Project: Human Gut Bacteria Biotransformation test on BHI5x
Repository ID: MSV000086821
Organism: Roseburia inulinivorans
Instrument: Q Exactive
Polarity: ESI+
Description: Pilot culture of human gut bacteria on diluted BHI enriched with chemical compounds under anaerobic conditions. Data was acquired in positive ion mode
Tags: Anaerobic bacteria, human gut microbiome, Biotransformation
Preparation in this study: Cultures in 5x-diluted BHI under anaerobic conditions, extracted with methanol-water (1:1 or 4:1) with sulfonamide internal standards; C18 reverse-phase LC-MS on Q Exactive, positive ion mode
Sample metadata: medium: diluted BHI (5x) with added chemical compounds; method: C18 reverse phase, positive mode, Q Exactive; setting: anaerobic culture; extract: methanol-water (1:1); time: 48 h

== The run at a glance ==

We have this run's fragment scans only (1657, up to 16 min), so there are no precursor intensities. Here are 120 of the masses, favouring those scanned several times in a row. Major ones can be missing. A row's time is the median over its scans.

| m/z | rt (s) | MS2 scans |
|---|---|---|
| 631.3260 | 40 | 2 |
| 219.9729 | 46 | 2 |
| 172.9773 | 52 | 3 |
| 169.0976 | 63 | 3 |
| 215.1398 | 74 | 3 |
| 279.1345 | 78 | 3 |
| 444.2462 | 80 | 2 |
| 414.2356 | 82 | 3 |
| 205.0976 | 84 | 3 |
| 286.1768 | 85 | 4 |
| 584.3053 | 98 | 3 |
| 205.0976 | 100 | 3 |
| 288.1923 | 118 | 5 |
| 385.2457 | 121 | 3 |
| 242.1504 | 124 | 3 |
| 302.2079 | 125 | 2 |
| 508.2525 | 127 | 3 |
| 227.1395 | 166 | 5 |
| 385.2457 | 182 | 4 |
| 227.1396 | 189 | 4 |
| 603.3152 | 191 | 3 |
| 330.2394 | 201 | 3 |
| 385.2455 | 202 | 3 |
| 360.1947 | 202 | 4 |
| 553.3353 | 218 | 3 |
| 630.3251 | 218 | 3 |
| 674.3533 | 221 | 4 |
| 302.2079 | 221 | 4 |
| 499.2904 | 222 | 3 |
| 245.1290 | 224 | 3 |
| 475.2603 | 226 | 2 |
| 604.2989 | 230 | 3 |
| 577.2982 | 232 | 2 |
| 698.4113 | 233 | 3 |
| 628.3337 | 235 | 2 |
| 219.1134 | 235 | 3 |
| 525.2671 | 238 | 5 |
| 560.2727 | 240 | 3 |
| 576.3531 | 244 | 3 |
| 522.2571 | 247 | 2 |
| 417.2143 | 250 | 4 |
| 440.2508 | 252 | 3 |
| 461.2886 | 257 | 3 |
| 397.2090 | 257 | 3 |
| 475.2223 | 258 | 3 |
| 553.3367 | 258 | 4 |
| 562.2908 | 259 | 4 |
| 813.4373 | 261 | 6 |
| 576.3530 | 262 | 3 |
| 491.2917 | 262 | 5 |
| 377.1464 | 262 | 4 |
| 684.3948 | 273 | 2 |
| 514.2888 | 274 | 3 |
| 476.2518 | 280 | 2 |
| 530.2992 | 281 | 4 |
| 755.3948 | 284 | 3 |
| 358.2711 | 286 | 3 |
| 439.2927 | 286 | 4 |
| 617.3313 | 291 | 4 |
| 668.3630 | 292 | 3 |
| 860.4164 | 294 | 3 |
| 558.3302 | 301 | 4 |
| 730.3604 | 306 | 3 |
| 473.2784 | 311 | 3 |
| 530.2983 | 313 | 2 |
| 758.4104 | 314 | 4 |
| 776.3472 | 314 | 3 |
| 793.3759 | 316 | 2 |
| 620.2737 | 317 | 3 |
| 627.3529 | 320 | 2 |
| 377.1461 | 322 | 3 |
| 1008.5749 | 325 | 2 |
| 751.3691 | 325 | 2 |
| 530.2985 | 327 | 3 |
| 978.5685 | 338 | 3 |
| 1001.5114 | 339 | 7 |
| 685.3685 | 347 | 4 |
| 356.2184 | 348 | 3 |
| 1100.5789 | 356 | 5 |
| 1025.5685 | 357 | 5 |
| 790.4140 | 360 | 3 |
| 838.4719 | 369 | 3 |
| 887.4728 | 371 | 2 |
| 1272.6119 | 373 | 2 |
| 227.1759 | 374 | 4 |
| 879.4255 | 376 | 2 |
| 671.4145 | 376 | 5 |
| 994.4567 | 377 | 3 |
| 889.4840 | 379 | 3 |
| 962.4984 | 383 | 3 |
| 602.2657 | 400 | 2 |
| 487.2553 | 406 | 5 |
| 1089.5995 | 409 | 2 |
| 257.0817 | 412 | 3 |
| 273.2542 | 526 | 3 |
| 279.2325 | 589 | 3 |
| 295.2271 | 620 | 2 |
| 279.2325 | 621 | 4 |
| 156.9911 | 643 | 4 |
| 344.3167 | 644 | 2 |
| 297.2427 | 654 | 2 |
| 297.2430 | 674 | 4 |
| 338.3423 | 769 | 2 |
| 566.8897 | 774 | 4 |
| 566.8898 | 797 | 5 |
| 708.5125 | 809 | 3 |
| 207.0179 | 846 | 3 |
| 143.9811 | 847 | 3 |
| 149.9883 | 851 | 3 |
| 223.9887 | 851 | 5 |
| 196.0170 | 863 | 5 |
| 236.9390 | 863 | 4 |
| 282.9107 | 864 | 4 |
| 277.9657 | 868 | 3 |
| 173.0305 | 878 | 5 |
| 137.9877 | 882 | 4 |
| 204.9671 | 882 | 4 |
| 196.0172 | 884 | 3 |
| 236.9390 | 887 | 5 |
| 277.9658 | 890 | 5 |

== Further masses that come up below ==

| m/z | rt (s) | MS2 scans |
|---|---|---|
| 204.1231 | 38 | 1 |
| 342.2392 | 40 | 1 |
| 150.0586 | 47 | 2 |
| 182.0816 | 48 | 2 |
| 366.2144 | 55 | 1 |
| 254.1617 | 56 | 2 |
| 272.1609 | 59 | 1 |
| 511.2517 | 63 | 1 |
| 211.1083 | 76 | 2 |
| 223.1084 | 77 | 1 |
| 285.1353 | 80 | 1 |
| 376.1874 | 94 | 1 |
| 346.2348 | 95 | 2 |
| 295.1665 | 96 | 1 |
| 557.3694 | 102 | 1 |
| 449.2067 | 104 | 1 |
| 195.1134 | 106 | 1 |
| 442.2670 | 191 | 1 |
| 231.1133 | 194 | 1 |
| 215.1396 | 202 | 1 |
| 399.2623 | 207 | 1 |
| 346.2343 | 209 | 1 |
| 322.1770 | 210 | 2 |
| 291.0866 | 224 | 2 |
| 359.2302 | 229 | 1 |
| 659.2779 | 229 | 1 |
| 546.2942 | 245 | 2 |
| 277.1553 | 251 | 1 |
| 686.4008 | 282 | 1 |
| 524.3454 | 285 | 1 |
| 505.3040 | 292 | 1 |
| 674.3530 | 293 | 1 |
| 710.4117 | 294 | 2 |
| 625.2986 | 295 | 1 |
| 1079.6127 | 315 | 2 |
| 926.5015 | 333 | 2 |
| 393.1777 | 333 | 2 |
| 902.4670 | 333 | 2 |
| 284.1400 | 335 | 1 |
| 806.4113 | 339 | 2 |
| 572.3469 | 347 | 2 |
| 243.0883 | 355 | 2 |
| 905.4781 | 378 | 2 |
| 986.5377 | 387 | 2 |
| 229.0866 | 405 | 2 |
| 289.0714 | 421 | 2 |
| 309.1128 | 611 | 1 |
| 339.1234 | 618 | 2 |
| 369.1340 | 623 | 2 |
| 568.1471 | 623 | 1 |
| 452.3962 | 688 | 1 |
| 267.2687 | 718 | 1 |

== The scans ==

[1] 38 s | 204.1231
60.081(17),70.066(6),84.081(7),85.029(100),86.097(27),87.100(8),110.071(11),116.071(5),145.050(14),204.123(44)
Best structure, with high confidence: Acetylcarnitine, CC(=O)OC(CC(=O)O)C[N+](C)(C)C (C9H18NO4, [M]+). Confidence 0.98.
Ranked candidates for C9H18NO4 [M]+:
  Acetylcarnitine, CC(=O)OC(CC(=O)O)C[N+](C)(C)C 0.98
  not listed 0.02
Peaks:
  60.081: C3H10N+ protonated trimethylamine
  70.066: C4H8N+ loss of C5H10O4
  84.081: C5H10N+ loss of C4H8O4
  85.029: C4H5O2+ acylcarnitine marker
  86.097: C5H12N+ loss of C4H6O4
  116.071: C5H10NO2+ loss of C4H8O2
  145.050: C6H9O4+ (piece *CC(CC(=O)O)OC(C)=O)
  204.123: precursor

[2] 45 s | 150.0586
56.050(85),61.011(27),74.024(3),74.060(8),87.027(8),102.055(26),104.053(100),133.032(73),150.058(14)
Putatively Methionine (C5H11NO2S, [M+H]+): C(CSC)C(N)C(=O)O. (Organic acids and derivatives / Carboxylic acids and derivatives).
Peaks:
  56.050: C3H6N+ loss of C2H6O2S
  61.011: C2H5S+ loss of C3H7NO2
  74.024: C2H4NO2+ loss of C3H8S
  74.060: C3H8NO+ loss of C2H4OS
  87.027: C4H7S+ loss of CH5NO2
  102.055: C4H8NO2+ loss of CH4S
  104.053: C4H10NS+ loss of CH2O2
  133.032: C5H9O2S+ loss of NH3
  150.058: precursor

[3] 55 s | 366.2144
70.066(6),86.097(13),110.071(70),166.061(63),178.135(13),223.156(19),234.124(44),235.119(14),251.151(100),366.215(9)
[M+H]+ of C17H27N5O4; a weak lead is CC(C)CC(N)C(=O)NC(Cc1cnc[nH]1)C(=O)N1CCCC1C(=O)O or something close to it. Confidence 0.53.
Ranked candidates for C17H27N5O4 [M+H]+:
  CC(C)CC(N)C(=O)NC(Cc1cnc[nH]1)C(=O)N1CCCC1C(=O)O 0.39
  CCC(C)C(N)C(=O)NC(Cc1cnc[nH]1)C(=O)N1CCCC1C(=O)O 0.17
  not listed 0.44
Peaks:
  70.066: C4H8N+
  86.097: C5H12N+
  110.071: C5H8N3+
  166.061: C7H8N3O2+
  178.135: C10H16N3+ loss of C7H12N2O4
  223.156: C11H19N4O+ loss of C6H9NO3
  234.124: C12H16N3O2+ loss of C5H12N2O2
  235.119: C11H15N4O2+ loss of C6H13NO2
  251.151: C12H19N4O2+ loss of C5H9NO2
  366.215: precursor

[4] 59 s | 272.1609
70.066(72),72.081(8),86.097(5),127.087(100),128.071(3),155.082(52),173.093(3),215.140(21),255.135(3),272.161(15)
[M+H]+ of C12H21N3O4; a weak lead is Gly-Pro-Val, CC(C)C(NC(=O)C1CCCN1C(=O)CN)C(=O)O or something close to it. Confidence 0.57. Class: Polypeptides.
Peaks:
  70.066: C4H8N+
  72.081: C4H10N+
  86.097: C5H12N+ loss of C7H10N2O4
  127.087: C6H11N2O+ loss of C6H11NO3
  155.082: C7H11N2O2+ loss of C5H11NO2
  215.140: C10H19N2O3+ loss of C2H3NO
  272.161: precursor

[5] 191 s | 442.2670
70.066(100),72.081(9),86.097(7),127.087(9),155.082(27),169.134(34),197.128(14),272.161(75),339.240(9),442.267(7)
[M+H]+ of C20H35N5O6; a weak lead is CCC(C)C(N)C(=O)N1CCCC1C(=O)NCC(=O)NC(C(=O)NCC(=O)O)C(C)C or something close to it. Confidence 0.51. Class: Polypeptides.
Peaks:
  70.066: C4H8N+
  72.081: C4H10N+
  86.097: C5H12N+
  127.087: C6H11N2O+
  155.082: C7H11N2O2+
  169.134: C9H17N2O+
  197.128: C10H17N2O2+
  272.161: C12H22N3O4+ loss of C8H14N2O2
  339.240: C17H31N4O3+ loss of C3H5NO3
  442.267: precursor

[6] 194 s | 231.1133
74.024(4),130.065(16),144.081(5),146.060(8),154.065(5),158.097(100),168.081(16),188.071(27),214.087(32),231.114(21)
Tetrahydroharman-3-carboxylic acid, C13H14N2O2, [M+H]+, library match (level 2). SMILES c12ccccc1c1c([nH]2)C(C)NC(C(=O)O)C1. Compound class: Alkaloids and derivatives / Harmala alkaloids.
Peaks:
  74.024: C2H4NO2+ loss of C11H11N
  130.065: C9H8N+ indolylmethyl (quinolinium)
  144.081: C10H10N+ loss of C3H5NO2
  146.060: C9H8NO+ loss of C4H7NO
  154.065: C11H8N+ loss of C2H7NO2
  158.097: C11H12N+ loss of C2H3NO2
  168.081: C12H10N+ loss of CH5NO2
  188.071: C11H10NO2+ loss of C2H5N
  214.087: C13H12NO2+ loss of NH3
  231.114: precursor

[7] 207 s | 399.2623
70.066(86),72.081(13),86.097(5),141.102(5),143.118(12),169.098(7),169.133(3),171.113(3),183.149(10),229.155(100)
[M+H]+ of C19H34N4O5; a weak lead is CCC(C)C(NC(=O)C1CCCN1C(=O)C(NC(=O)C(C)N)C(C)C)C(=O)O or something close to it. Confidence 0.52.
Ranked candidates for C19H34N4O5 [M+H]+:
  CCC(C)C(NC(=O)C1CCCN1C(=O)C(NC(=O)C(C)N)C(C)C)C(=O)O 0.36
  CC(C)CC(NC(=O)C1CCCN1C(=O)C(NC(=O)C(C)N)C(C)C)C(=O)O (in silico) 0.03
  not listed 0.61
Peaks:
  70.066: C4H8N+
  72.081: C4H10N+
  86.097: C5H12N+
  141.102: C7H13N2O+
  143.118: C7H15N2O+
  169.098: C8H13N2O2+
  183.149: C10H19N2O+
  229.155: C11H21N2O3+ loss of C8H14N2O2

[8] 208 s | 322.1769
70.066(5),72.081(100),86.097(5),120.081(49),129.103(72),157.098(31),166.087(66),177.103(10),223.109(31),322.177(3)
[M+H]+ of C16H23N3O4; a weak lead is Val-Gly-Phe, CC(C)C(N)C(=O)NCC(=O)NC(Cc1ccccc1)C(=O)O or something close to it. Confidence 0.68. Class: Polypeptides.
Peaks:
  70.066: C4H8N+
  72.081: C4H10N+
  86.097: C5H12N+
  120.081: C8H10N+
  129.103: C6H13N2O+ loss of C10H11NO3
  157.098: C7H13N2O2+ loss of C9H11NO2
  166.087: C9H12NO2+ loss of C7H12N2O2
  177.103: C10H13N2O+ loss of C6H11NO3
  223.109: C11H15N2O3+ loss of C5H9NO
  322.177: precursor

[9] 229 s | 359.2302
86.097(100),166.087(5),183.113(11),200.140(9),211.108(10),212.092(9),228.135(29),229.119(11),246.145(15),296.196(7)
[M+H]+ of C16H30N4O5; a weak lead is Leu-Asn-Ile, CCC(C)C(NC(=O)C(CC(N)=O)NC(=O)C(N)CC(C)C)C(=O)O or something close to it. Confidence 0.52.
Ranked candidates for C16H30N4O5 [M+H]+:
  Leu-Asn-Ile, CCC(C)C(NC(=O)C(CC(N)=O)NC(=O)C(N)CC(C)C)C(=O)O 0.17
  Ile-Asn-Ile, CCC(C)C(N)C(=O)NC(CC(N)=O)C(=O)NC(C(=O)O)C(C)CC 0.12
  Ile-Asn-Leu, CCC(C)C(N)C(=O)NC(CC(N)=O)C(=O)NC(CC(C)C)C(=O)O 0.07
  Leu-Asn-Leu, CC(C)CC(N)C(=O)NC(CC(N)=O)C(=O)NC(CC(C)C)C(=O)O 0.06
  not listed 0.58
Peaks:
  86.097: C5H12N+
  166.087: C9H12NO2+ loss of C7H19N3O3
  183.113: C9H15N2O2+ loss of C7H16N2O3
  200.140: C9H18N3O2+ loss of C7H13NO3
  211.108: C10H15N2O3+ loss of C6H16N2O2
  212.092: C10H14NO4+ loss of C6H17N3O
  228.135: C10H18N3O3+ loss of C6H13NO2
  229.119: C10H17N2O4+ loss of C6H14N2O
  246.145: C10H20N3O4+ loss of C6H11NO

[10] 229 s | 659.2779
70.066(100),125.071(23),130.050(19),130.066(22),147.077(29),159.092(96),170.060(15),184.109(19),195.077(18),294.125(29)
Likely NC(=O)CCC(NC(=O)C(CC(=O)O)NC(=O)C(Cc1c[nH]c2ccccc12)NC(=O)C1CCCN1C(=O)C(N)CC(N)=O)C(=O)O or a close isomer (C29H38N8O10, [M+H]+). Confidence 0.73. Class: Polypeptides.
Peaks:
  70.066: C4H8N+
  125.071: C6H9N2O+
  130.050: C5H8NO3+
  130.066: C9H8N+
  147.077: C5H11N2O3+
  159.092: C10H11N2+
  170.060: C11H8NO+
  184.109: C8H14N3O2+
  195.077: C9H11N2O3+
  294.125: C17H16N3O2+

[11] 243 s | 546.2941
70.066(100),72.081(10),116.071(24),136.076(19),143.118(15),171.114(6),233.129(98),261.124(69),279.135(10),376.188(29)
[M+H]+ of C27H39N5O7; a weak lead is CC(N)C(=O)NC(C(=O)N1CCCC1C(=O)NC(Cc1ccc(O)cc1)C(=O)N1CCCC1C(=O)O)C(C)C or something close to it. Confidence 0.58. Class: Polypeptides.
Peaks:
  70.066: C4H8N+
  72.081: C4H10N+
  116.071: C5H10NO2+
  136.076: C8H10NO+
  143.118: C7H15N2O+
  171.114: C8H15N2O2+
  233.129: C13H17N2O2+
  261.124: C14H17N2O3+
  279.135: C14H19N2O4+
  376.188: C19H26N3O5+ loss of C8H14N2O2

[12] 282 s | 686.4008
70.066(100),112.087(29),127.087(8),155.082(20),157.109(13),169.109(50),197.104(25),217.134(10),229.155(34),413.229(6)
[M+H]+ of C33H51N9O7; a weak lead is CCC(C)C(NC(=O)C1CCCN1C(=O)C(Cc1ccccc1)NC(=O)C1CCCN1C(=O)CNC(=O)C(N)CCCNC(=N)N)C(=O)O or something close to it. Confidence 0.60. Class: Polypeptides.
Peaks:
  70.066: C4H8N+
  112.087: C5H10N3+
  127.087: C6H11N2O+
  155.082: C7H11N2O2+
  157.109: C6H13N4O+
  169.109: C7H13N4O+
  197.104: C8H13N4O2+
  217.134: C13H17N2O+
  229.155: C11H21N2O3+

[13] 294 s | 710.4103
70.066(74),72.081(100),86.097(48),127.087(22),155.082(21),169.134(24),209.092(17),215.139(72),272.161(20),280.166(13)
Likely CC(C)CC(NC(=O)C(NC(=O)C1CCCN1C(=O)C(N)CCC(=O)O)C(C)C)C(=O)NCC(=O)N1CCCC1C(=O)NC(C(=O)O)C(C)C or a close isomer (C33H55N7O10, [M+H]+). Confidence 0.74.
Peaks:
  70.066: C4H8N+
  72.081: C4H10N+
  86.097: C5H12N+
  127.087: C6H11N2O+
  155.082: C7H11N2O2+
  169.134: C9H17N2O+
  209.092: C10H13N2O3+
  215.139: C10H19N2O3+
  272.161: C12H22N3O4+
  280.166: C14H22N3O3+

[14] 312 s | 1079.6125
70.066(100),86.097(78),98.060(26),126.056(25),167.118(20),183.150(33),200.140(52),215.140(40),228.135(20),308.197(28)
[M+H]+ of C49H82N12O15; a weak lead is CCC(C)C(NC(=O)C(N)CC(N)=O)C(=O)N1CCCC1C(=O)N1CCCC1C(=O)NC(CC(C)C)C(=O)NC(C(=O)NC(CCC(N)=O)C(=O)NC(C(=O)N1CCCC1C(=O)NC(C(=O)O)C(C)C)C(C)O)C(C)O or something close to it. Confidence 0.52.
Ranked candidates for C49H82N12O15 [M+H]+:
  CCC(C)C(NC(=O)C(N)CC(N)=O)C(=O)N1CCCC1C(=O)N1CCCC1C(=O)NC(CC(C)C)C(=O)NC(C(=O)NC(CCC(N)=O)C(=O)NC(C(=O)N1CCCC1C(=O)NC(C(=O)O)C(C)C)C(C)O)C(C)O 0.25
  not listed 0.75
Peaks:
  70.066: C4H8N+
  86.097: C5H12N+
  98.060: C5H8NO+
  126.056: C6H8NO2+
  167.118: C9H15N2O+
  183.150: C10H19N2O+
  200.140: C9H18N3O2+
  215.140: C10H19N2O3+
  228.135: C10H18N3O3+
  308.197: C16H26N3O3+

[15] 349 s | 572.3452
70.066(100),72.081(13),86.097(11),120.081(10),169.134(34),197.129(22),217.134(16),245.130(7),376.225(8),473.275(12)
[M+H]+ of C30H45N5O6; a weak lead is CC(C)CC(NC(=O)C(Cc1ccccc1)NC(=O)C1CCCN1C(=O)C1CCCN1C(=O)C(N)C(C)C)C(=O)O or something close to it. Confidence 0.59. Class: Polypeptides.
Peaks:
  70.066: C4H8N+
  72.081: C4H10N+
  86.097: C5H12N+
  120.081: C8H10N+
  169.134: C9H17N2O+
  197.129: C10H17N2O2+
  217.134: C13H17N2O+
  245.130: C14H17N2O2+
  473.275: C25H37N4O5+ loss of C5H9NO

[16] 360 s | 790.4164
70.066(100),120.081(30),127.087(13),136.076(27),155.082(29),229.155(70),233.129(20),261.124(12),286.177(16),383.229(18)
[M+H]+ of C41H55N7O9; a weak lead is CCC(C)C(NC(=O)C1CCCN1C(=O)CNC(=O)C1CCCN1C(=O)C(Cc1ccccc1)NC(=O)C1CCCN1C(=O)C(N)Cc1ccc(O)cc1)C(=O)O or something close to it. Confidence 0.70.
Peaks:
  70.066: C4H8N+
  120.081: C8H10N+
  127.087: C6H11N2O+
  136.076: C8H10NO+
  155.082: C7H11N2O2+
  229.155: C11H21N2O3+
  233.129: C13H17N2O2+
  261.124: C14H17N2O3+
  286.177: C13H24N3O4+

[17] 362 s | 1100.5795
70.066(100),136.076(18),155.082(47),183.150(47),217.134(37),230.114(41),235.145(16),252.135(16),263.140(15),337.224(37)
[M+H]+ of C55H77N11O13; a weak lead is CCC(C)C(NC(=O)C1CCCN1C(=O)CNC(=O)C1CCCN1C(=O)C(Cc1ccccc1)NC(=O)C1CCCN1C(=O)C(Cc1ccc(O)cc1)NC(=O)C(N)C(C)C)C(=O)N1CCCC1C(=O)NC(CC(N)=O)C(=O)O or something close to it. Confidence 0.56. Class: Carboxylic acids and derivatives.
Peaks:
  70.066: C4H8N+
  136.076: C8H10NO+
  155.082: C7H11N2O2+
  183.150: C10H19N2O+
  217.134: C13H17N2O+
  230.114: C9H16N3O4+
  235.145: C13H19N2O2+
  252.135: C12H18N3O3+
  263.140: C14H19N2O3+
  337.224: C17H29N4O3+

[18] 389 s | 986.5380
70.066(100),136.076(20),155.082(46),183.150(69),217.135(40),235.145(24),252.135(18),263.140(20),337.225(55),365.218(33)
[M+H]+ of C51H71N9O11; a weak lead is CCC(C)C(NC(=O)C1CCCN1C(=O)CNC(=O)C1CCCN1C(=O)C(Cc1ccccc1)NC(=O)C1CCCN1C(=O)C(Cc1ccc(O)cc1)NC(=O)C(N)C(C)C)C(=O)N1CCCC1C(=O)O or something close to it. Confidence 0.52.
Ranked candidates for C51H71N9O11 [M+H]+:
  CCC(C)C(NC(=O)C1CCCN1C(=O)CNC(=O)C1CCCN1C(=O)C(Cc1ccccc1)NC(=O)C1CCCN1C(=O)C(Cc1ccc(O)cc1)NC(=O)C(N)C(C)C)C(=O)N1CCCC1C(=O)O 0.35
  not listed 0.65
Peaks:
  70.066: C4H8N+
  136.076: C8H10NO+
  155.082: C7H11N2O2+
  183.150: C10H19N2O+
  217.135: C13H17N2O+
  235.145: C13H19N2O2+
  252.135: C12H18N3O3+
  263.140: C14H19N2O3+
  337.225: C17H29N4O3+

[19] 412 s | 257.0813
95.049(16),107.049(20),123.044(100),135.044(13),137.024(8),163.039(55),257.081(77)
C15H12O4, seen as [M+H]+. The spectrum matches Dihydrodaidzein, O=C1c2ccc(O)cc2OCC1c1ccc(O)cc1 (MSI level 2). Class: Phenylpropanoids and polyketides / Isoflavonoids.
Peaks:
  95.049: C6H7O+ (piece *c1ccc(O)cc1)
  107.049: C7H7O+ loss of C8H6O3
  123.044: C7H7O2+ loss of C8H6O2
  135.044: C8H7O2+ loss of C7H6O2
  137.024: C7H5O3+ loss of C8H8O
  163.039: C9H7O3+ (piece *C1COc2cc(O)ccc2C1=O)
  257.081: precursor

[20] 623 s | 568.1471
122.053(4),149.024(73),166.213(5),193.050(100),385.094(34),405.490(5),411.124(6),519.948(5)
[M+NH4]+ of C28H22O12; a weak lead is O=C(O)c1ccc(C(=O)OCCOC(=O)c2ccc(C(=O)OCCOC(=O)c3ccc(C(=O)O)cc3)cc2)cc1 or something close to it. Confidence 0.51. Class: Carboxylic acids and derivatives.
Ranked candidates for C28H22O12 [M+NH4]+:
  O=C(O)c1ccc(C(=O)OCCOC(=O)c2ccc(C(=O)OCCOC(=O)c3ccc(C(=O)O)cc3)cc2)cc1 0.35
  O=C(O)c1ccccc1C(=O)OCCOC(=O)c1ccccc1C(=O)OCCOC(=O)c1ccccc1C(=O)O (in silico) 0.04
  not listed 0.61
Peaks:
  149.024: C8H5O3+
  193.050: C10H9O4+
  385.094: C20H17O8+ loss of C8H9NO4
  411.124: C26H19O5+ loss of C2H7NO7

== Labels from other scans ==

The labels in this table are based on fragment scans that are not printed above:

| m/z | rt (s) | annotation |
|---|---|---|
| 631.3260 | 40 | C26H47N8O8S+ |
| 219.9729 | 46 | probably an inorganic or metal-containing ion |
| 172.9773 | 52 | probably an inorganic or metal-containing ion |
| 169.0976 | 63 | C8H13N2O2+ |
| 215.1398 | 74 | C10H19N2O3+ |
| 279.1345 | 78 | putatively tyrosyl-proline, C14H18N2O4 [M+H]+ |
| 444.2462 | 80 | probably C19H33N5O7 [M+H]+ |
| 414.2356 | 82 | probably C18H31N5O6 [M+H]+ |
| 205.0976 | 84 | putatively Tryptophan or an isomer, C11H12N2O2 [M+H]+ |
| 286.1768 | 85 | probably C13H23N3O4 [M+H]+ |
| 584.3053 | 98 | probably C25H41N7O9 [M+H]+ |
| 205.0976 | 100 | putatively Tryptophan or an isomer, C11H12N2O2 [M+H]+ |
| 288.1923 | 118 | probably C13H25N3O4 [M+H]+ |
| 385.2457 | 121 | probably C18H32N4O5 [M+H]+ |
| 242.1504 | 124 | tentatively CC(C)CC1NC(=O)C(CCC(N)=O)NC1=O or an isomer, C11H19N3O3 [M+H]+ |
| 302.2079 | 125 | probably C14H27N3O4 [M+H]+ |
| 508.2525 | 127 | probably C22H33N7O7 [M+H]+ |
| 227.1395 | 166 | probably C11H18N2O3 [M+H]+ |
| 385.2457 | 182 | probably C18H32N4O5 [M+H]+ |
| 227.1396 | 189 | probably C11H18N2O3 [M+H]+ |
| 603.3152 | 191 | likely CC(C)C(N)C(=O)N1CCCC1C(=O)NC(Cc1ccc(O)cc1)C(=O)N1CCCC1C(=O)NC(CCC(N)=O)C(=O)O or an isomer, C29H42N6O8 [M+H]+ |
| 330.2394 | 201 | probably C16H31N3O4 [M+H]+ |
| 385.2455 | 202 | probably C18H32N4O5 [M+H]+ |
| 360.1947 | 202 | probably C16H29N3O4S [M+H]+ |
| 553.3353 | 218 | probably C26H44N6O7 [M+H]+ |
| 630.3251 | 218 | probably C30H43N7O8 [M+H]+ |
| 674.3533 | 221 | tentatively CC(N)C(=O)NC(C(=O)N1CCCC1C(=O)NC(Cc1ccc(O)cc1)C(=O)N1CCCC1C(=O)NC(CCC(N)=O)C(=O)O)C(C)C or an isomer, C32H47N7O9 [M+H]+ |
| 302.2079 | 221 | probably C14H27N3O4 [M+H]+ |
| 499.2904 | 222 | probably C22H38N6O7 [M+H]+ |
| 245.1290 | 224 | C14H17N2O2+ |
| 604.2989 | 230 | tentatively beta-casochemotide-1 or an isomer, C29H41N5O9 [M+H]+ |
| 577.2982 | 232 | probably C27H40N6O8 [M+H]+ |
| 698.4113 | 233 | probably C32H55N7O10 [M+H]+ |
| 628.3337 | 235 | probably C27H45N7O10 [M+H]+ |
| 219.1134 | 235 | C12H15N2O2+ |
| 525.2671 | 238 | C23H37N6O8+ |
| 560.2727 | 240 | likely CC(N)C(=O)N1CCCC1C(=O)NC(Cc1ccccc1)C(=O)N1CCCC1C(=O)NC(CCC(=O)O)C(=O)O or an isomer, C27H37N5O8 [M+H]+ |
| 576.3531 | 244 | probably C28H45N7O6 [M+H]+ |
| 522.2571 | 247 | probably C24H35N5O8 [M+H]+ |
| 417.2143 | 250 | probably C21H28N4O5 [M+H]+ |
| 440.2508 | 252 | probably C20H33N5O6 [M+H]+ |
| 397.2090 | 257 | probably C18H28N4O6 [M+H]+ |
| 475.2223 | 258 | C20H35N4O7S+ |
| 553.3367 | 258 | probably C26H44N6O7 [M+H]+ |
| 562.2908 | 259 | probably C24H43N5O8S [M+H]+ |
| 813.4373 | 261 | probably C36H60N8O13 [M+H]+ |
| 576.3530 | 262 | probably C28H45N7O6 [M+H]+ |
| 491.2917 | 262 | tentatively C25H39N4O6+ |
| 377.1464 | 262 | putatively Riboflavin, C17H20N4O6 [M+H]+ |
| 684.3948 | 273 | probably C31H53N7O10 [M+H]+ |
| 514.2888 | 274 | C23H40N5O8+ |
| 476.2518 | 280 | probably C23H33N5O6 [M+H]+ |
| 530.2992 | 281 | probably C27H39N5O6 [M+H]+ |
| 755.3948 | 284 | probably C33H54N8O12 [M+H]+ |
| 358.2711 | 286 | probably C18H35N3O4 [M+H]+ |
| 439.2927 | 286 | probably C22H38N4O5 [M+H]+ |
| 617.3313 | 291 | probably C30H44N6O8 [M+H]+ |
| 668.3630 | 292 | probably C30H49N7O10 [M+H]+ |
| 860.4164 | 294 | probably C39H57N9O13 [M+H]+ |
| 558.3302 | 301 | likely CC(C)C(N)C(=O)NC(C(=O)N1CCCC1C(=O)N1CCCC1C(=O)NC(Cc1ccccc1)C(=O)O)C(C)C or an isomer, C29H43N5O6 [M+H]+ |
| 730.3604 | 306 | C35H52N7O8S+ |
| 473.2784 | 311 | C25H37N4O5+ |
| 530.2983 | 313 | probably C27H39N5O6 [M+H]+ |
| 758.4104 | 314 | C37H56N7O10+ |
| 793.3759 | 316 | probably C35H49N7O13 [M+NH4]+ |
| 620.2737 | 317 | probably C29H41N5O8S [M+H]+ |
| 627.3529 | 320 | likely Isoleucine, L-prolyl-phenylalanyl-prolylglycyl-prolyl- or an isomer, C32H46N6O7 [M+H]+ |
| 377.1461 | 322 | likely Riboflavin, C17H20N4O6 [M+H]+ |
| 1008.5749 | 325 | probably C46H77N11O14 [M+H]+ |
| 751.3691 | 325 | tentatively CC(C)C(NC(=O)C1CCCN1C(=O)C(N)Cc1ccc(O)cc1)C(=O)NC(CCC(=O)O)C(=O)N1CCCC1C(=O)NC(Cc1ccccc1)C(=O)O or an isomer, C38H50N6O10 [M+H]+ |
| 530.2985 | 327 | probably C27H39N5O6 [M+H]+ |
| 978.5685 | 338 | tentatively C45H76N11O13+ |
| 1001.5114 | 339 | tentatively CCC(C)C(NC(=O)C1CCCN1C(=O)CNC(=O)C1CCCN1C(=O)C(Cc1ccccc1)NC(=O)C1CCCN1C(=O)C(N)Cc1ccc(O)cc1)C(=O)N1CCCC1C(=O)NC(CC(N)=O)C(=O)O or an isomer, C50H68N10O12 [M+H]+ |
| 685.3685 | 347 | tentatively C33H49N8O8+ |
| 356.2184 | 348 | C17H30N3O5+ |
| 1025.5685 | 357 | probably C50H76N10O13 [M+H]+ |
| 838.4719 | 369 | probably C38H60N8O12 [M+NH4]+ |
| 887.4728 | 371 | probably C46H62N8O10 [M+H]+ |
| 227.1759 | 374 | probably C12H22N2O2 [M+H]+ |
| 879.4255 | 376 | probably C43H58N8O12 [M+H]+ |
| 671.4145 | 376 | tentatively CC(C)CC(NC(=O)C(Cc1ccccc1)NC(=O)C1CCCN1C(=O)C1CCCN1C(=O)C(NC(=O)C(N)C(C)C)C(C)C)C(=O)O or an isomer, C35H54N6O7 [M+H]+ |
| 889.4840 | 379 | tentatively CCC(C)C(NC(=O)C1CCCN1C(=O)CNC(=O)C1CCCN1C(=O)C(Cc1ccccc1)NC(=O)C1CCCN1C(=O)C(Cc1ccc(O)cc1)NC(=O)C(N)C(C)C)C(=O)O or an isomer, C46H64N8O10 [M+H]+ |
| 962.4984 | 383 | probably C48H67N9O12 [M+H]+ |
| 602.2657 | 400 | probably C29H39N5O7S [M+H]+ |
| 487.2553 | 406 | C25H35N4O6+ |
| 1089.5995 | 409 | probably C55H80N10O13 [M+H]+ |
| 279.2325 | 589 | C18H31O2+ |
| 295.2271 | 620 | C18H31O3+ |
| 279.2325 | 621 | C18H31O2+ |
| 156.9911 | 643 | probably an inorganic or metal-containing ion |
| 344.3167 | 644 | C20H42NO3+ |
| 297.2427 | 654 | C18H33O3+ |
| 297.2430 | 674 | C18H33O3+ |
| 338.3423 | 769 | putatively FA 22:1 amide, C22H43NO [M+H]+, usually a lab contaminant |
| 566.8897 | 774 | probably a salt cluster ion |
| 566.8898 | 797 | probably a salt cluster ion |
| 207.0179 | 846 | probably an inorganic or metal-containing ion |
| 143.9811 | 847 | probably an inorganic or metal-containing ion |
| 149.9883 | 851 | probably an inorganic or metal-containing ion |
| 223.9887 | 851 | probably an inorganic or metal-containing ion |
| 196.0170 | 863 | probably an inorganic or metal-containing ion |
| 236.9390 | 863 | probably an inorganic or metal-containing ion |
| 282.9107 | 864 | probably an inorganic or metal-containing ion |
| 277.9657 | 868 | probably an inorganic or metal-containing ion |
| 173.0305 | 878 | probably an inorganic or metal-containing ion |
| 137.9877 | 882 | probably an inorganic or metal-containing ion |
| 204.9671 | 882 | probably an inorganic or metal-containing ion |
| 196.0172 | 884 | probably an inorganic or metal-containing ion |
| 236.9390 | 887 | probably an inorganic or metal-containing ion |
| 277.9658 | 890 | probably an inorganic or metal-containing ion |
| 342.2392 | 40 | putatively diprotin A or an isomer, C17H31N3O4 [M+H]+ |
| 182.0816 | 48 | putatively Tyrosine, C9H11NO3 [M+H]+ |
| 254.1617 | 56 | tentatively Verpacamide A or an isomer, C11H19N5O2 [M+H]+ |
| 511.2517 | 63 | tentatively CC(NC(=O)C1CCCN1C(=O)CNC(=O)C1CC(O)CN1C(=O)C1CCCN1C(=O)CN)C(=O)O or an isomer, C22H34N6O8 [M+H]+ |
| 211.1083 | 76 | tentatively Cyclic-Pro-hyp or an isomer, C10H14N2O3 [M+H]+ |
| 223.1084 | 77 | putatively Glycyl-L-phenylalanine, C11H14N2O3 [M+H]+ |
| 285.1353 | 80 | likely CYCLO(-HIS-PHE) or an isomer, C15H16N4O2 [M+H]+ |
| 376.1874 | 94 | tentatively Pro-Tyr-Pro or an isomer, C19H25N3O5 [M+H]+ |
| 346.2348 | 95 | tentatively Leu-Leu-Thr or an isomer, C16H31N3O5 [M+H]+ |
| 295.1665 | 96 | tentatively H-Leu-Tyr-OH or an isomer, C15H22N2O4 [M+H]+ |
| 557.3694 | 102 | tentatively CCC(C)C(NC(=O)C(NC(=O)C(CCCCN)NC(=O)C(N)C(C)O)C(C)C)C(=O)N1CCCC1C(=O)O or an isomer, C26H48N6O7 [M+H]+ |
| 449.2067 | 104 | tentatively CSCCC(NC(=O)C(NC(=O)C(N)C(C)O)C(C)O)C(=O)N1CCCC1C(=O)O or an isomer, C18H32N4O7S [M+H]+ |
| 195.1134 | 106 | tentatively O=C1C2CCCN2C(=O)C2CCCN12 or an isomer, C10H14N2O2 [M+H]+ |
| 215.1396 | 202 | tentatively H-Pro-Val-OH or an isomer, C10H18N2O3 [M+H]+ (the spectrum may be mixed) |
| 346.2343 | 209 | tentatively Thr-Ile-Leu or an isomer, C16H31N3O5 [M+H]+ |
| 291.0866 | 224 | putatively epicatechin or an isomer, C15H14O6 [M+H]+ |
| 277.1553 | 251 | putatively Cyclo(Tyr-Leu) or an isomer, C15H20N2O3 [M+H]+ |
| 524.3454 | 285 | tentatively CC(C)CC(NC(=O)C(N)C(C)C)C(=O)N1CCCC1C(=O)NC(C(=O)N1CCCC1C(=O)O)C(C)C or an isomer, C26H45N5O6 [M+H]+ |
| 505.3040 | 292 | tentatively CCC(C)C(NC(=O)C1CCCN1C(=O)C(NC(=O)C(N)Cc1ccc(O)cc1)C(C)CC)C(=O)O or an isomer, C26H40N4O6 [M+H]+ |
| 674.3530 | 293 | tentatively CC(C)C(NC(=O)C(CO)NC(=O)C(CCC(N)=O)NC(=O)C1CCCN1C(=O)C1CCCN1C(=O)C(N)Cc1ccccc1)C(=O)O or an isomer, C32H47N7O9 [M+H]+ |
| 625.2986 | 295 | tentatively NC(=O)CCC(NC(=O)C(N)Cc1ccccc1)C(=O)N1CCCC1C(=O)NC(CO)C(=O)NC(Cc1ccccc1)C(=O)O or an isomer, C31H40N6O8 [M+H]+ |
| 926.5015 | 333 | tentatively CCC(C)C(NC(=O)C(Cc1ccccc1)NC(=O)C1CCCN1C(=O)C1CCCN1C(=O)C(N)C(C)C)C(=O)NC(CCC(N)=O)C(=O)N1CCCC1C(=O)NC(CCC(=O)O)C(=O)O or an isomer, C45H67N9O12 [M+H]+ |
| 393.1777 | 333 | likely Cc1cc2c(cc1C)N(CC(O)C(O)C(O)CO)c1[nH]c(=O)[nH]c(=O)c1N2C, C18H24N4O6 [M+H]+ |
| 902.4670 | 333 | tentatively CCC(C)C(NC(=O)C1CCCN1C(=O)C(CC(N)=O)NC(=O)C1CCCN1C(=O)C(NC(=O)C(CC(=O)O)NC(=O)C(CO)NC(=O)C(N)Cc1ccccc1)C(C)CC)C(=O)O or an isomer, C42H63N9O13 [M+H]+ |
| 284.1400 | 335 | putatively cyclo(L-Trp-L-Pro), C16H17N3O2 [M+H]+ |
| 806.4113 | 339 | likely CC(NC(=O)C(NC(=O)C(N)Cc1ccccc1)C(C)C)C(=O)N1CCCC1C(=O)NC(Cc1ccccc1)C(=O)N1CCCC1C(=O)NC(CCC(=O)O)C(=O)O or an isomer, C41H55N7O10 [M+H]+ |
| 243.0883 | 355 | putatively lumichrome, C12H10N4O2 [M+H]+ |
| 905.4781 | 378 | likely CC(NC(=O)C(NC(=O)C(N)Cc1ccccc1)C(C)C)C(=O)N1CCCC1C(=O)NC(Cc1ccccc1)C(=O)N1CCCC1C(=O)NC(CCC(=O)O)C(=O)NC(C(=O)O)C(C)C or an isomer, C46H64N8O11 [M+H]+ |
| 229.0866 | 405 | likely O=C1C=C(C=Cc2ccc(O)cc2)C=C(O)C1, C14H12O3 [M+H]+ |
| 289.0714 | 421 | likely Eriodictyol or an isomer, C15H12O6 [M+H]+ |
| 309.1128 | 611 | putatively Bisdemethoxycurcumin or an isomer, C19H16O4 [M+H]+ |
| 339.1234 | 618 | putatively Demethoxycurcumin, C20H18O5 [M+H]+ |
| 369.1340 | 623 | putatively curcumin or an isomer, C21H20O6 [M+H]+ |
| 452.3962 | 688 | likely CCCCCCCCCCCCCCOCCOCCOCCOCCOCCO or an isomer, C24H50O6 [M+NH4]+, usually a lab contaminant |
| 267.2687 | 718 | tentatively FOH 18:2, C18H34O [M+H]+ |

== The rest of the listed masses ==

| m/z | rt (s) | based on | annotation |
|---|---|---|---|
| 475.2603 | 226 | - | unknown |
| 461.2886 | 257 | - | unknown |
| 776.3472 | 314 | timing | probably [M+H]+ of the molecule that gives 793.3759 (C35H49N7O13) |
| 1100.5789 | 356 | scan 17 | tentatively CCC(C)C(NC(=O)C1CCCN1C(=O)CNC(=O)C1CCCN1C(=O)C(Cc1ccccc1)NC(=O)C1CCCN1C(=O)C(Cc1ccc(O)cc1)NC(=O)C(N)C(C)C)C(=O)N1CCCC1C(=O)NC(CC(N)=O)C(=O)O or an isomer, C55H77N11O13 [M+H]+ |
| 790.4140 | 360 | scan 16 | tentatively CCC(C)C(NC(=O)C1CCCN1C(=O)CNC(=O)C1CCCN1C(=O)C(Cc1ccccc1)NC(=O)C1CCCN1C(=O)C(N)Cc1ccc(O)cc1)C(=O)O or an isomer, C41H55N7O9 [M+H]+ |
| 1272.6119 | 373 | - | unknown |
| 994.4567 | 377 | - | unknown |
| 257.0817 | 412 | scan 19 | putatively Dihydrodaidzein, C15H12O4 [M+H]+ |
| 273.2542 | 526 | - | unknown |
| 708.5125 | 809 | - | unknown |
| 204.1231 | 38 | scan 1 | Acetylcarnitine, C9H18NO4 [M]+ |
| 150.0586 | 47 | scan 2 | putatively Methionine, C5H11NO2S [M+H]+ |
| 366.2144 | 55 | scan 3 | tentatively CC(C)CC(N)C(=O)NC(Cc1cnc[nH]1)C(=O)N1CCCC1C(=O)O or an isomer, C17H27N5O4 [M+H]+ |
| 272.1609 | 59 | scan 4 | tentatively Gly-Pro-Val or an isomer, C12H21N3O4 [M+H]+ |
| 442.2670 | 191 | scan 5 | tentatively CCC(C)C(N)C(=O)N1CCCC1C(=O)NCC(=O)NC(C(=O)NCC(=O)O)C(C)C or an isomer, C20H35N5O6 [M+H]+ |
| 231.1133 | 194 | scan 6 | putatively Tetrahydroharman-3-carboxylic acid, C13H14N2O2 [M+H]+ |
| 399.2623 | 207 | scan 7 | tentatively CCC(C)C(NC(=O)C1CCCN1C(=O)C(NC(=O)C(C)N)C(C)C)C(=O)O or an isomer, C19H34N4O5 [M+H]+ |
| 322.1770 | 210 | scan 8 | tentatively Val-Gly-Phe or an isomer, C16H23N3O4 [M+H]+ |
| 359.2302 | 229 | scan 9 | tentatively Leu-Asn-Ile or an isomer, C16H30N4O5 [M+H]+ |
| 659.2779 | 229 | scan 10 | likely NC(=O)CCC(NC(=O)C(CC(=O)O)NC(=O)C(Cc1c[nH]c2ccccc12)NC(=O)C1CCCN1C(=O)C(N)CC(N)=O)C(=O)O or an isomer, C29H38N8O10 [M+H]+ |
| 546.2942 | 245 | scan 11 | tentatively CC(N)C(=O)NC(C(=O)N1CCCC1C(=O)NC(Cc1ccc(O)cc1)C(=O)N1CCCC1C(=O)O)C(C)C or an isomer, C27H39N5O7 [M+H]+ |
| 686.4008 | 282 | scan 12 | tentatively CCC(C)C(NC(=O)C1CCCN1C(=O)C(Cc1ccccc1)NC(=O)C1CCCN1C(=O)CNC(=O)C(N)CCCNC(=N)N)C(=O)O or an isomer, C33H51N9O7 [M+H]+ |
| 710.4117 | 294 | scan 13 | likely CC(C)CC(NC(=O)C(NC(=O)C1CCCN1C(=O)C(N)CCC(=O)O)C(C)C)C(=O)NCC(=O)N1CCCC1C(=O)NC(C(=O)O)C(C)C or an isomer, C33H55N7O10 [M+H]+ |
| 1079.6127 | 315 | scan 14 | tentatively CCC(C)C(NC(=O)C(N)CC(N)=O)C(=O)N1CCCC1C(=O)N1CCCC1C(=O)NC(CC(C)C)C(=O)NC(C(=O)NC(CCC(N)=O)C(=O)NC(C(=O)N1CCCC1C(=O)NC(C(=O)O)C(C)C)C(C)O)C(C)O or an isomer, C49H82N12O15 [M+H]+ |
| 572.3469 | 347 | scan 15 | tentatively CC(C)CC(NC(=O)C(Cc1ccccc1)NC(=O)C1CCCN1C(=O)C1CCCN1C(=O)C(N)C(C)C)C(=O)O or an isomer, C30H45N5O6 [M+H]+ |
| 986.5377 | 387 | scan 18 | tentatively CCC(C)C(NC(=O)C1CCCN1C(=O)CNC(=O)C1CCCN1C(=O)C(Cc1ccccc1)NC(=O)C1CCCN1C(=O)C(Cc1ccc(O)cc1)NC(=O)C(N)C(C)C)C(=O)N1CCCC1C(=O)O or an isomer, C51H71N9O11 [M+H]+ |
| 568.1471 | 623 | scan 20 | tentatively O=C(O)c1ccc(C(=O)OCCOC(=O)c2ccc(C(=O)OCCOC(=O)c3ccc(C(=O)O)cc3)cc2)cc1 or an isomer, C28H22O12 [M+NH4]+, usually a lab contaminant |

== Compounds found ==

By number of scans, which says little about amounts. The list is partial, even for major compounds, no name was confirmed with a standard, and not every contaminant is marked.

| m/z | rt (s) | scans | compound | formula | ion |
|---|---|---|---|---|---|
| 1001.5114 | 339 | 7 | tentatively CCC(C)C(NC(=O)C1CCCN1C(=O)CNC(=O)C1CCCN1C(=O)C(Cc1ccccc1)NC(=O)C1CCCN1C(=O)C(N)Cc1ccc(O)cc1)C(=O)N1CCCC1C(=O)NC(CC(N)=O)C(=O)O or an isomer | C50H68N10O12 | [M+H]+ |
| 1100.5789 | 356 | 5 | tentatively CCC(C)C(NC(=O)C1CCCN1C(=O)CNC(=O)C1CCCN1C(=O)C(Cc1ccccc1)NC(=O)C1CCCN1C(=O)C(Cc1ccc(O)cc1)NC(=O)C(N)C(C)C)C(=O)N1CCCC1C(=O)NC(CC(N)=O)C(=O)O or an isomer | C55H77N11O13 | [M+H]+ |
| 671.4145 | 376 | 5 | tentatively CC(C)CC(NC(=O)C(Cc1ccccc1)NC(=O)C1CCCN1C(=O)C1CCCN1C(=O)C(NC(=O)C(N)C(C)C)C(C)C)C(=O)O or an isomer | C35H54N6O7 | [M+H]+ |
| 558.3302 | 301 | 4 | likely CC(C)C(N)C(=O)NC(C(=O)N1CCCC1C(=O)N1CCCC1C(=O)NC(Cc1ccccc1)C(=O)O)C(C)C or an isomer | C29H43N5O6 | [M+H]+ |
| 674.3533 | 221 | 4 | tentatively CC(N)C(=O)NC(C(=O)N1CCCC1C(=O)NC(Cc1ccc(O)cc1)C(=O)N1CCCC1C(=O)NC(CCC(N)=O)C(=O)O)C(C)C or an isomer | C32H47N7O9 | [M+H]+ |
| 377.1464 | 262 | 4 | putatively Riboflavin | C17H20N4O6 | [M+H]+ |
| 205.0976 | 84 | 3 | putatively Tryptophan or an isomer | C11H12N2O2 | [M+H]+ |
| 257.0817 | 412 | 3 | putatively Dihydrodaidzein | C15H12O4 | [M+H]+ |
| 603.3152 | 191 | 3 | likely CC(C)C(N)C(=O)N1CCCC1C(=O)NC(Cc1ccc(O)cc1)C(=O)N1CCCC1C(=O)NC(CCC(N)=O)C(=O)O or an isomer | C29H42N6O8 | [M+H]+ |
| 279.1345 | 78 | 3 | putatively tyrosyl-proline | C14H18N2O4 | [M+H]+ |
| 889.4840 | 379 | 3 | tentatively CCC(C)C(NC(=O)C1CCCN1C(=O)CNC(=O)C1CCCN1C(=O)C(Cc1ccccc1)NC(=O)C1CCCN1C(=O)C(Cc1ccc(O)cc1)NC(=O)C(N)C(C)C)C(=O)O or an isomer | C46H64N8O10 | [M+H]+ |
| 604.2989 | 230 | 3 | tentatively beta-casochemotide-1 or an isomer | C29H41N5O9 | [M+H]+ |
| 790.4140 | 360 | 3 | tentatively CCC(C)C(NC(=O)C1CCCN1C(=O)CNC(=O)C1CCCN1C(=O)C(Cc1ccccc1)NC(=O)C1CCCN1C(=O)C(N)Cc1ccc(O)cc1)C(=O)O or an isomer | C41H55N7O9 | [M+H]+ |
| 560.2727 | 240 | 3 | likely CC(N)C(=O)N1CCCC1C(=O)NC(Cc1ccccc1)C(=O)N1CCCC1C(=O)NC(CCC(=O)O)C(=O)O or an isomer | C27H37N5O8 | [M+H]+ |
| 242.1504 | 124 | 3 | tentatively CC(C)CC1NC(=O)C(CCC(N)=O)NC1=O or an isomer | C11H19N3O3 | [M+H]+ |
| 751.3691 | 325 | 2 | tentatively CC(C)C(NC(=O)C1CCCN1C(=O)C(N)Cc1ccc(O)cc1)C(=O)NC(CCC(=O)O)C(=O)N1CCCC1C(=O)NC(Cc1ccccc1)C(=O)O or an isomer | C38H50N6O10 | [M+H]+ |
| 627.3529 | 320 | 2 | likely Isoleucine, L-prolyl-phenylalanyl-prolylglycyl-prolyl- or an isomer | C32H46N6O7 | [M+H]+ |
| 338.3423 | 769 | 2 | putatively FA 22:1 amide, usually a lab contaminant | C22H43NO | [M+H]+ |
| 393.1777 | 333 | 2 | likely Cc1cc2c(cc1C)N(CC(O)C(O)C(O)CO)c1[nH]c(=O)[nH]c(=O)c1N2C | C18H24N4O6 | [M+H]+ |
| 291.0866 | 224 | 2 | putatively epicatechin or an isomer | C15H14O6 | [M+H]+ |
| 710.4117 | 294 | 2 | likely CC(C)CC(NC(=O)C(NC(=O)C1CCCN1C(=O)C(N)CCC(=O)O)C(C)C)C(=O)NCC(=O)N1CCCC1C(=O)NC(C(=O)O)C(C)C or an isomer | C33H55N7O10 | [M+H]+ |
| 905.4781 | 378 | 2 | likely CC(NC(=O)C(NC(=O)C(N)Cc1ccccc1)C(C)C)C(=O)N1CCCC1C(=O)NC(Cc1ccccc1)C(=O)N1CCCC1C(=O)NC(CCC(=O)O)C(=O)NC(C(=O)O)C(C)C or an isomer | C46H64N8O11 | [M+H]+ |
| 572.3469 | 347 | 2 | tentatively CC(C)CC(NC(=O)C(Cc1ccccc1)NC(=O)C1CCCN1C(=O)C1CCCN1C(=O)C(N)C(C)C)C(=O)O or an isomer | C30H45N5O6 | [M+H]+ |
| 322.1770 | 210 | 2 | tentatively Val-Gly-Phe or an isomer | C16H23N3O4 | [M+H]+ |
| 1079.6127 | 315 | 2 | tentatively CCC(C)C(NC(=O)C(N)CC(N)=O)C(=O)N1CCCC1C(=O)N1CCCC1C(=O)NC(CC(C)C)C(=O)NC(C(=O)NC(CCC(N)=O)C(=O)NC(C(=O)N1CCCC1C(=O)NC(C(=O)O)C(C)C)C(C)O)C(C)O or an isomer | C49H82N12O15 | [M+H]+ |
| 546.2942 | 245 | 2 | tentatively CC(N)C(=O)NC(C(=O)N1CCCC1C(=O)NC(Cc1ccc(O)cc1)C(=O)N1CCCC1C(=O)O)C(C)C or an isomer | C27H39N5O7 | [M+H]+ |
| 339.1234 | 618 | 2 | putatively Demethoxycurcumin | C20H18O5 | [M+H]+ |
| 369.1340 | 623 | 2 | putatively curcumin or an isomer | C21H20O6 | [M+H]+ |
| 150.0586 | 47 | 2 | putatively Methionine | C5H11NO2S | [M+H]+ |
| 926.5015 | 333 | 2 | tentatively CCC(C)C(NC(=O)C(Cc1ccccc1)NC(=O)C1CCCN1C(=O)C1CCCN1C(=O)C(N)C(C)C)C(=O)NC(CCC(N)=O)C(=O)N1CCCC1C(=O)NC(CCC(=O)O)C(=O)O or an isomer | C45H67N9O12 | [M+H]+ |
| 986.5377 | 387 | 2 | tentatively CCC(C)C(NC(=O)C1CCCN1C(=O)CNC(=O)C1CCCN1C(=O)C(Cc1ccccc1)NC(=O)C1CCCN1C(=O)C(Cc1ccc(O)cc1)NC(=O)C(N)C(C)C)C(=O)N1CCCC1C(=O)O or an isomer | C51H71N9O11 | [M+H]+ |
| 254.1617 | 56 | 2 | tentatively Verpacamide A or an isomer | C11H19N5O2 | [M+H]+ |
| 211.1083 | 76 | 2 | tentatively Cyclic-Pro-hyp or an isomer | C10H14N2O3 | [M+H]+ |
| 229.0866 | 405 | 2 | likely O=C1C=C(C=Cc2ccc(O)cc2)C=C(O)C1 | C14H12O3 | [M+H]+ |
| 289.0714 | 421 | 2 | likely Eriodictyol or an isomer | C15H12O6 | [M+H]+ |
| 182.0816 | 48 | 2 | putatively Tyrosine | C9H11NO3 | [M+H]+ |
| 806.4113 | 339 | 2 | likely CC(NC(=O)C(NC(=O)C(N)Cc1ccccc1)C(C)C)C(=O)N1CCCC1C(=O)NC(Cc1ccccc1)C(=O)N1CCCC1C(=O)NC(CCC(=O)O)C(=O)O or an isomer | C41H55N7O10 | [M+H]+ |
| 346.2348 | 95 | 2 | tentatively Leu-Leu-Thr or an isomer | C16H31N3O5 | [M+H]+ |
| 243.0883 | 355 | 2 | putatively lumichrome | C12H10N4O2 | [M+H]+ |
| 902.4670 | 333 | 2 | tentatively CCC(C)C(NC(=O)C1CCCN1C(=O)C(CC(N)=O)NC(=O)C1CCCN1C(=O)C(NC(=O)C(CC(=O)O)NC(=O)C(CO)NC(=O)C(N)Cc1ccccc1)C(C)CC)C(=O)O or an isomer | C42H63N9O13 | [M+H]+ |
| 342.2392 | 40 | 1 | putatively diprotin A or an isomer | C17H31N3O4 | [M+H]+ |
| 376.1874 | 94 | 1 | tentatively Pro-Tyr-Pro or an isomer | C19H25N3O5 | [M+H]+ |
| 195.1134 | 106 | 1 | tentatively O=C1C2CCCN2C(=O)C2CCCN12 or an isomer | C10H14N2O2 | [M+H]+ |
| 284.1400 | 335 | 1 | putatively cyclo(L-Trp-L-Pro) | C16H17N3O2 | [M+H]+ |
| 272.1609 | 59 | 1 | tentatively Gly-Pro-Val or an isomer | C12H21N3O4 | [M+H]+ |
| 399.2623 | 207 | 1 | tentatively CCC(C)C(NC(=O)C1CCCN1C(=O)C(NC(=O)C(C)N)C(C)C)C(=O)O or an isomer | C19H34N4O5 | [M+H]+ |
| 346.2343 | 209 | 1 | tentatively Thr-Ile-Leu or an isomer | C16H31N3O5 | [M+H]+ |
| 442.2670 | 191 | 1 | tentatively CCC(C)C(N)C(=O)N1CCCC1C(=O)NCC(=O)NC(C(=O)NCC(=O)O)C(C)C or an isomer | C20H35N5O6 | [M+H]+ |
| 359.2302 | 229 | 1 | tentatively Leu-Asn-Ile or an isomer | C16H30N4O5 | [M+H]+ |
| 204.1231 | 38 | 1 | Acetylcarnitine | C9H18NO4 | [M]+ |
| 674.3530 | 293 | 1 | tentatively CC(C)C(NC(=O)C(CO)NC(=O)C(CCC(N)=O)NC(=O)C1CCCN1C(=O)C1CCCN1C(=O)C(N)Cc1ccccc1)C(=O)O or an isomer | C32H47N7O9 | [M+H]+ |
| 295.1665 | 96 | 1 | tentatively H-Leu-Tyr-OH or an isomer | C15H22N2O4 | [M+H]+ |
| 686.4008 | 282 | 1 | tentatively CCC(C)C(NC(=O)C1CCCN1C(=O)C(Cc1ccccc1)NC(=O)C1CCCN1C(=O)CNC(=O)C(N)CCCNC(=N)N)C(=O)O or an isomer | C33H51N9O7 | [M+H]+ |
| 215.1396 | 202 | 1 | tentatively H-Pro-Val-OH or an isomer (the spectrum may be mixed) | C10H18N2O3 | [M+H]+ |
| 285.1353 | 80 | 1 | likely CYCLO(-HIS-PHE) or an isomer | C15H16N4O2 | [M+H]+ |
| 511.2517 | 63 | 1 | tentatively CC(NC(=O)C1CCCN1C(=O)CNC(=O)C1CC(O)CN1C(=O)C1CCCN1C(=O)CN)C(=O)O or an isomer | C22H34N6O8 | [M+H]+ |
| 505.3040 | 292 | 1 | tentatively CCC(C)C(NC(=O)C1CCCN1C(=O)C(NC(=O)C(N)Cc1ccc(O)cc1)C(C)CC)C(=O)O or an isomer | C26H40N4O6 | [M+H]+ |
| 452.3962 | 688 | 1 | likely CCCCCCCCCCCCCCOCCOCCOCCOCCOCCO or an isomer, usually a lab contaminant | C24H50O6 | [M+NH4]+ |
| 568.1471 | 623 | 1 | tentatively O=C(O)c1ccc(C(=O)OCCOC(=O)c2ccc(C(=O)OCCOC(=O)c3ccc(C(=O)O)cc3)cc2)cc1 or an isomer, usually a lab contaminant | C28H22O12 | [M+NH4]+ |
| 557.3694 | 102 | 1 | tentatively CCC(C)C(NC(=O)C(NC(=O)C(CCCCN)NC(=O)C(N)C(C)O)C(C)C)C(=O)N1CCCC1C(=O)O or an isomer | C26H48N6O7 | [M+H]+ |
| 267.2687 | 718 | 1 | tentatively FOH 18:2 | C18H34O | [M+H]+ |
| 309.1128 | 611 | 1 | putatively Bisdemethoxycurcumin or an isomer | C19H16O4 | [M+H]+ |
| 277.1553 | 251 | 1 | putatively Cyclo(Tyr-Leu) or an isomer | C15H20N2O3 | [M+H]+ |
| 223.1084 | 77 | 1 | putatively Glycyl-L-phenylalanine | C11H14N2O3 | [M+H]+ |
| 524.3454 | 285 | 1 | tentatively CC(C)CC(NC(=O)C(N)C(C)C)C(=O)N1CCCC1C(=O)NC(C(=O)N1CCCC1C(=O)O)C(C)C or an isomer | C26H45N5O6 | [M+H]+ |
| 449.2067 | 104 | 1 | tentatively CSCCC(NC(=O)C(NC(=O)C(N)C(C)O)C(C)O)C(=O)N1CCCC1C(=O)O or an isomer | C18H32N4O7S | [M+H]+ |
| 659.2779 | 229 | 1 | likely NC(=O)CCC(NC(=O)C(CC(=O)O)NC(=O)C(Cc1c[nH]c2ccccc12)NC(=O)C1CCCN1C(=O)C(N)CC(N)=O)C(=O)O or an isomer | C29H38N8O10 | [M+H]+ |
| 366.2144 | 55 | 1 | tentatively CC(C)CC(N)C(=O)NC(Cc1cnc[nH]1)C(=O)N1CCCC1C(=O)O or an isomer | C17H27N5O4 | [M+H]+ |
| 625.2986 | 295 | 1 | tentatively NC(=O)CCC(NC(=O)C(N)Cc1ccccc1)C(=O)N1CCCC1C(=O)NC(CO)C(=O)NC(Cc1ccccc1)C(=O)O or an isomer | C31H40N6O8 | [M+H]+ |
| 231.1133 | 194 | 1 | putatively Tetrahydroharman-3-carboxylic acid | C13H14N2O2 | [M+H]+ |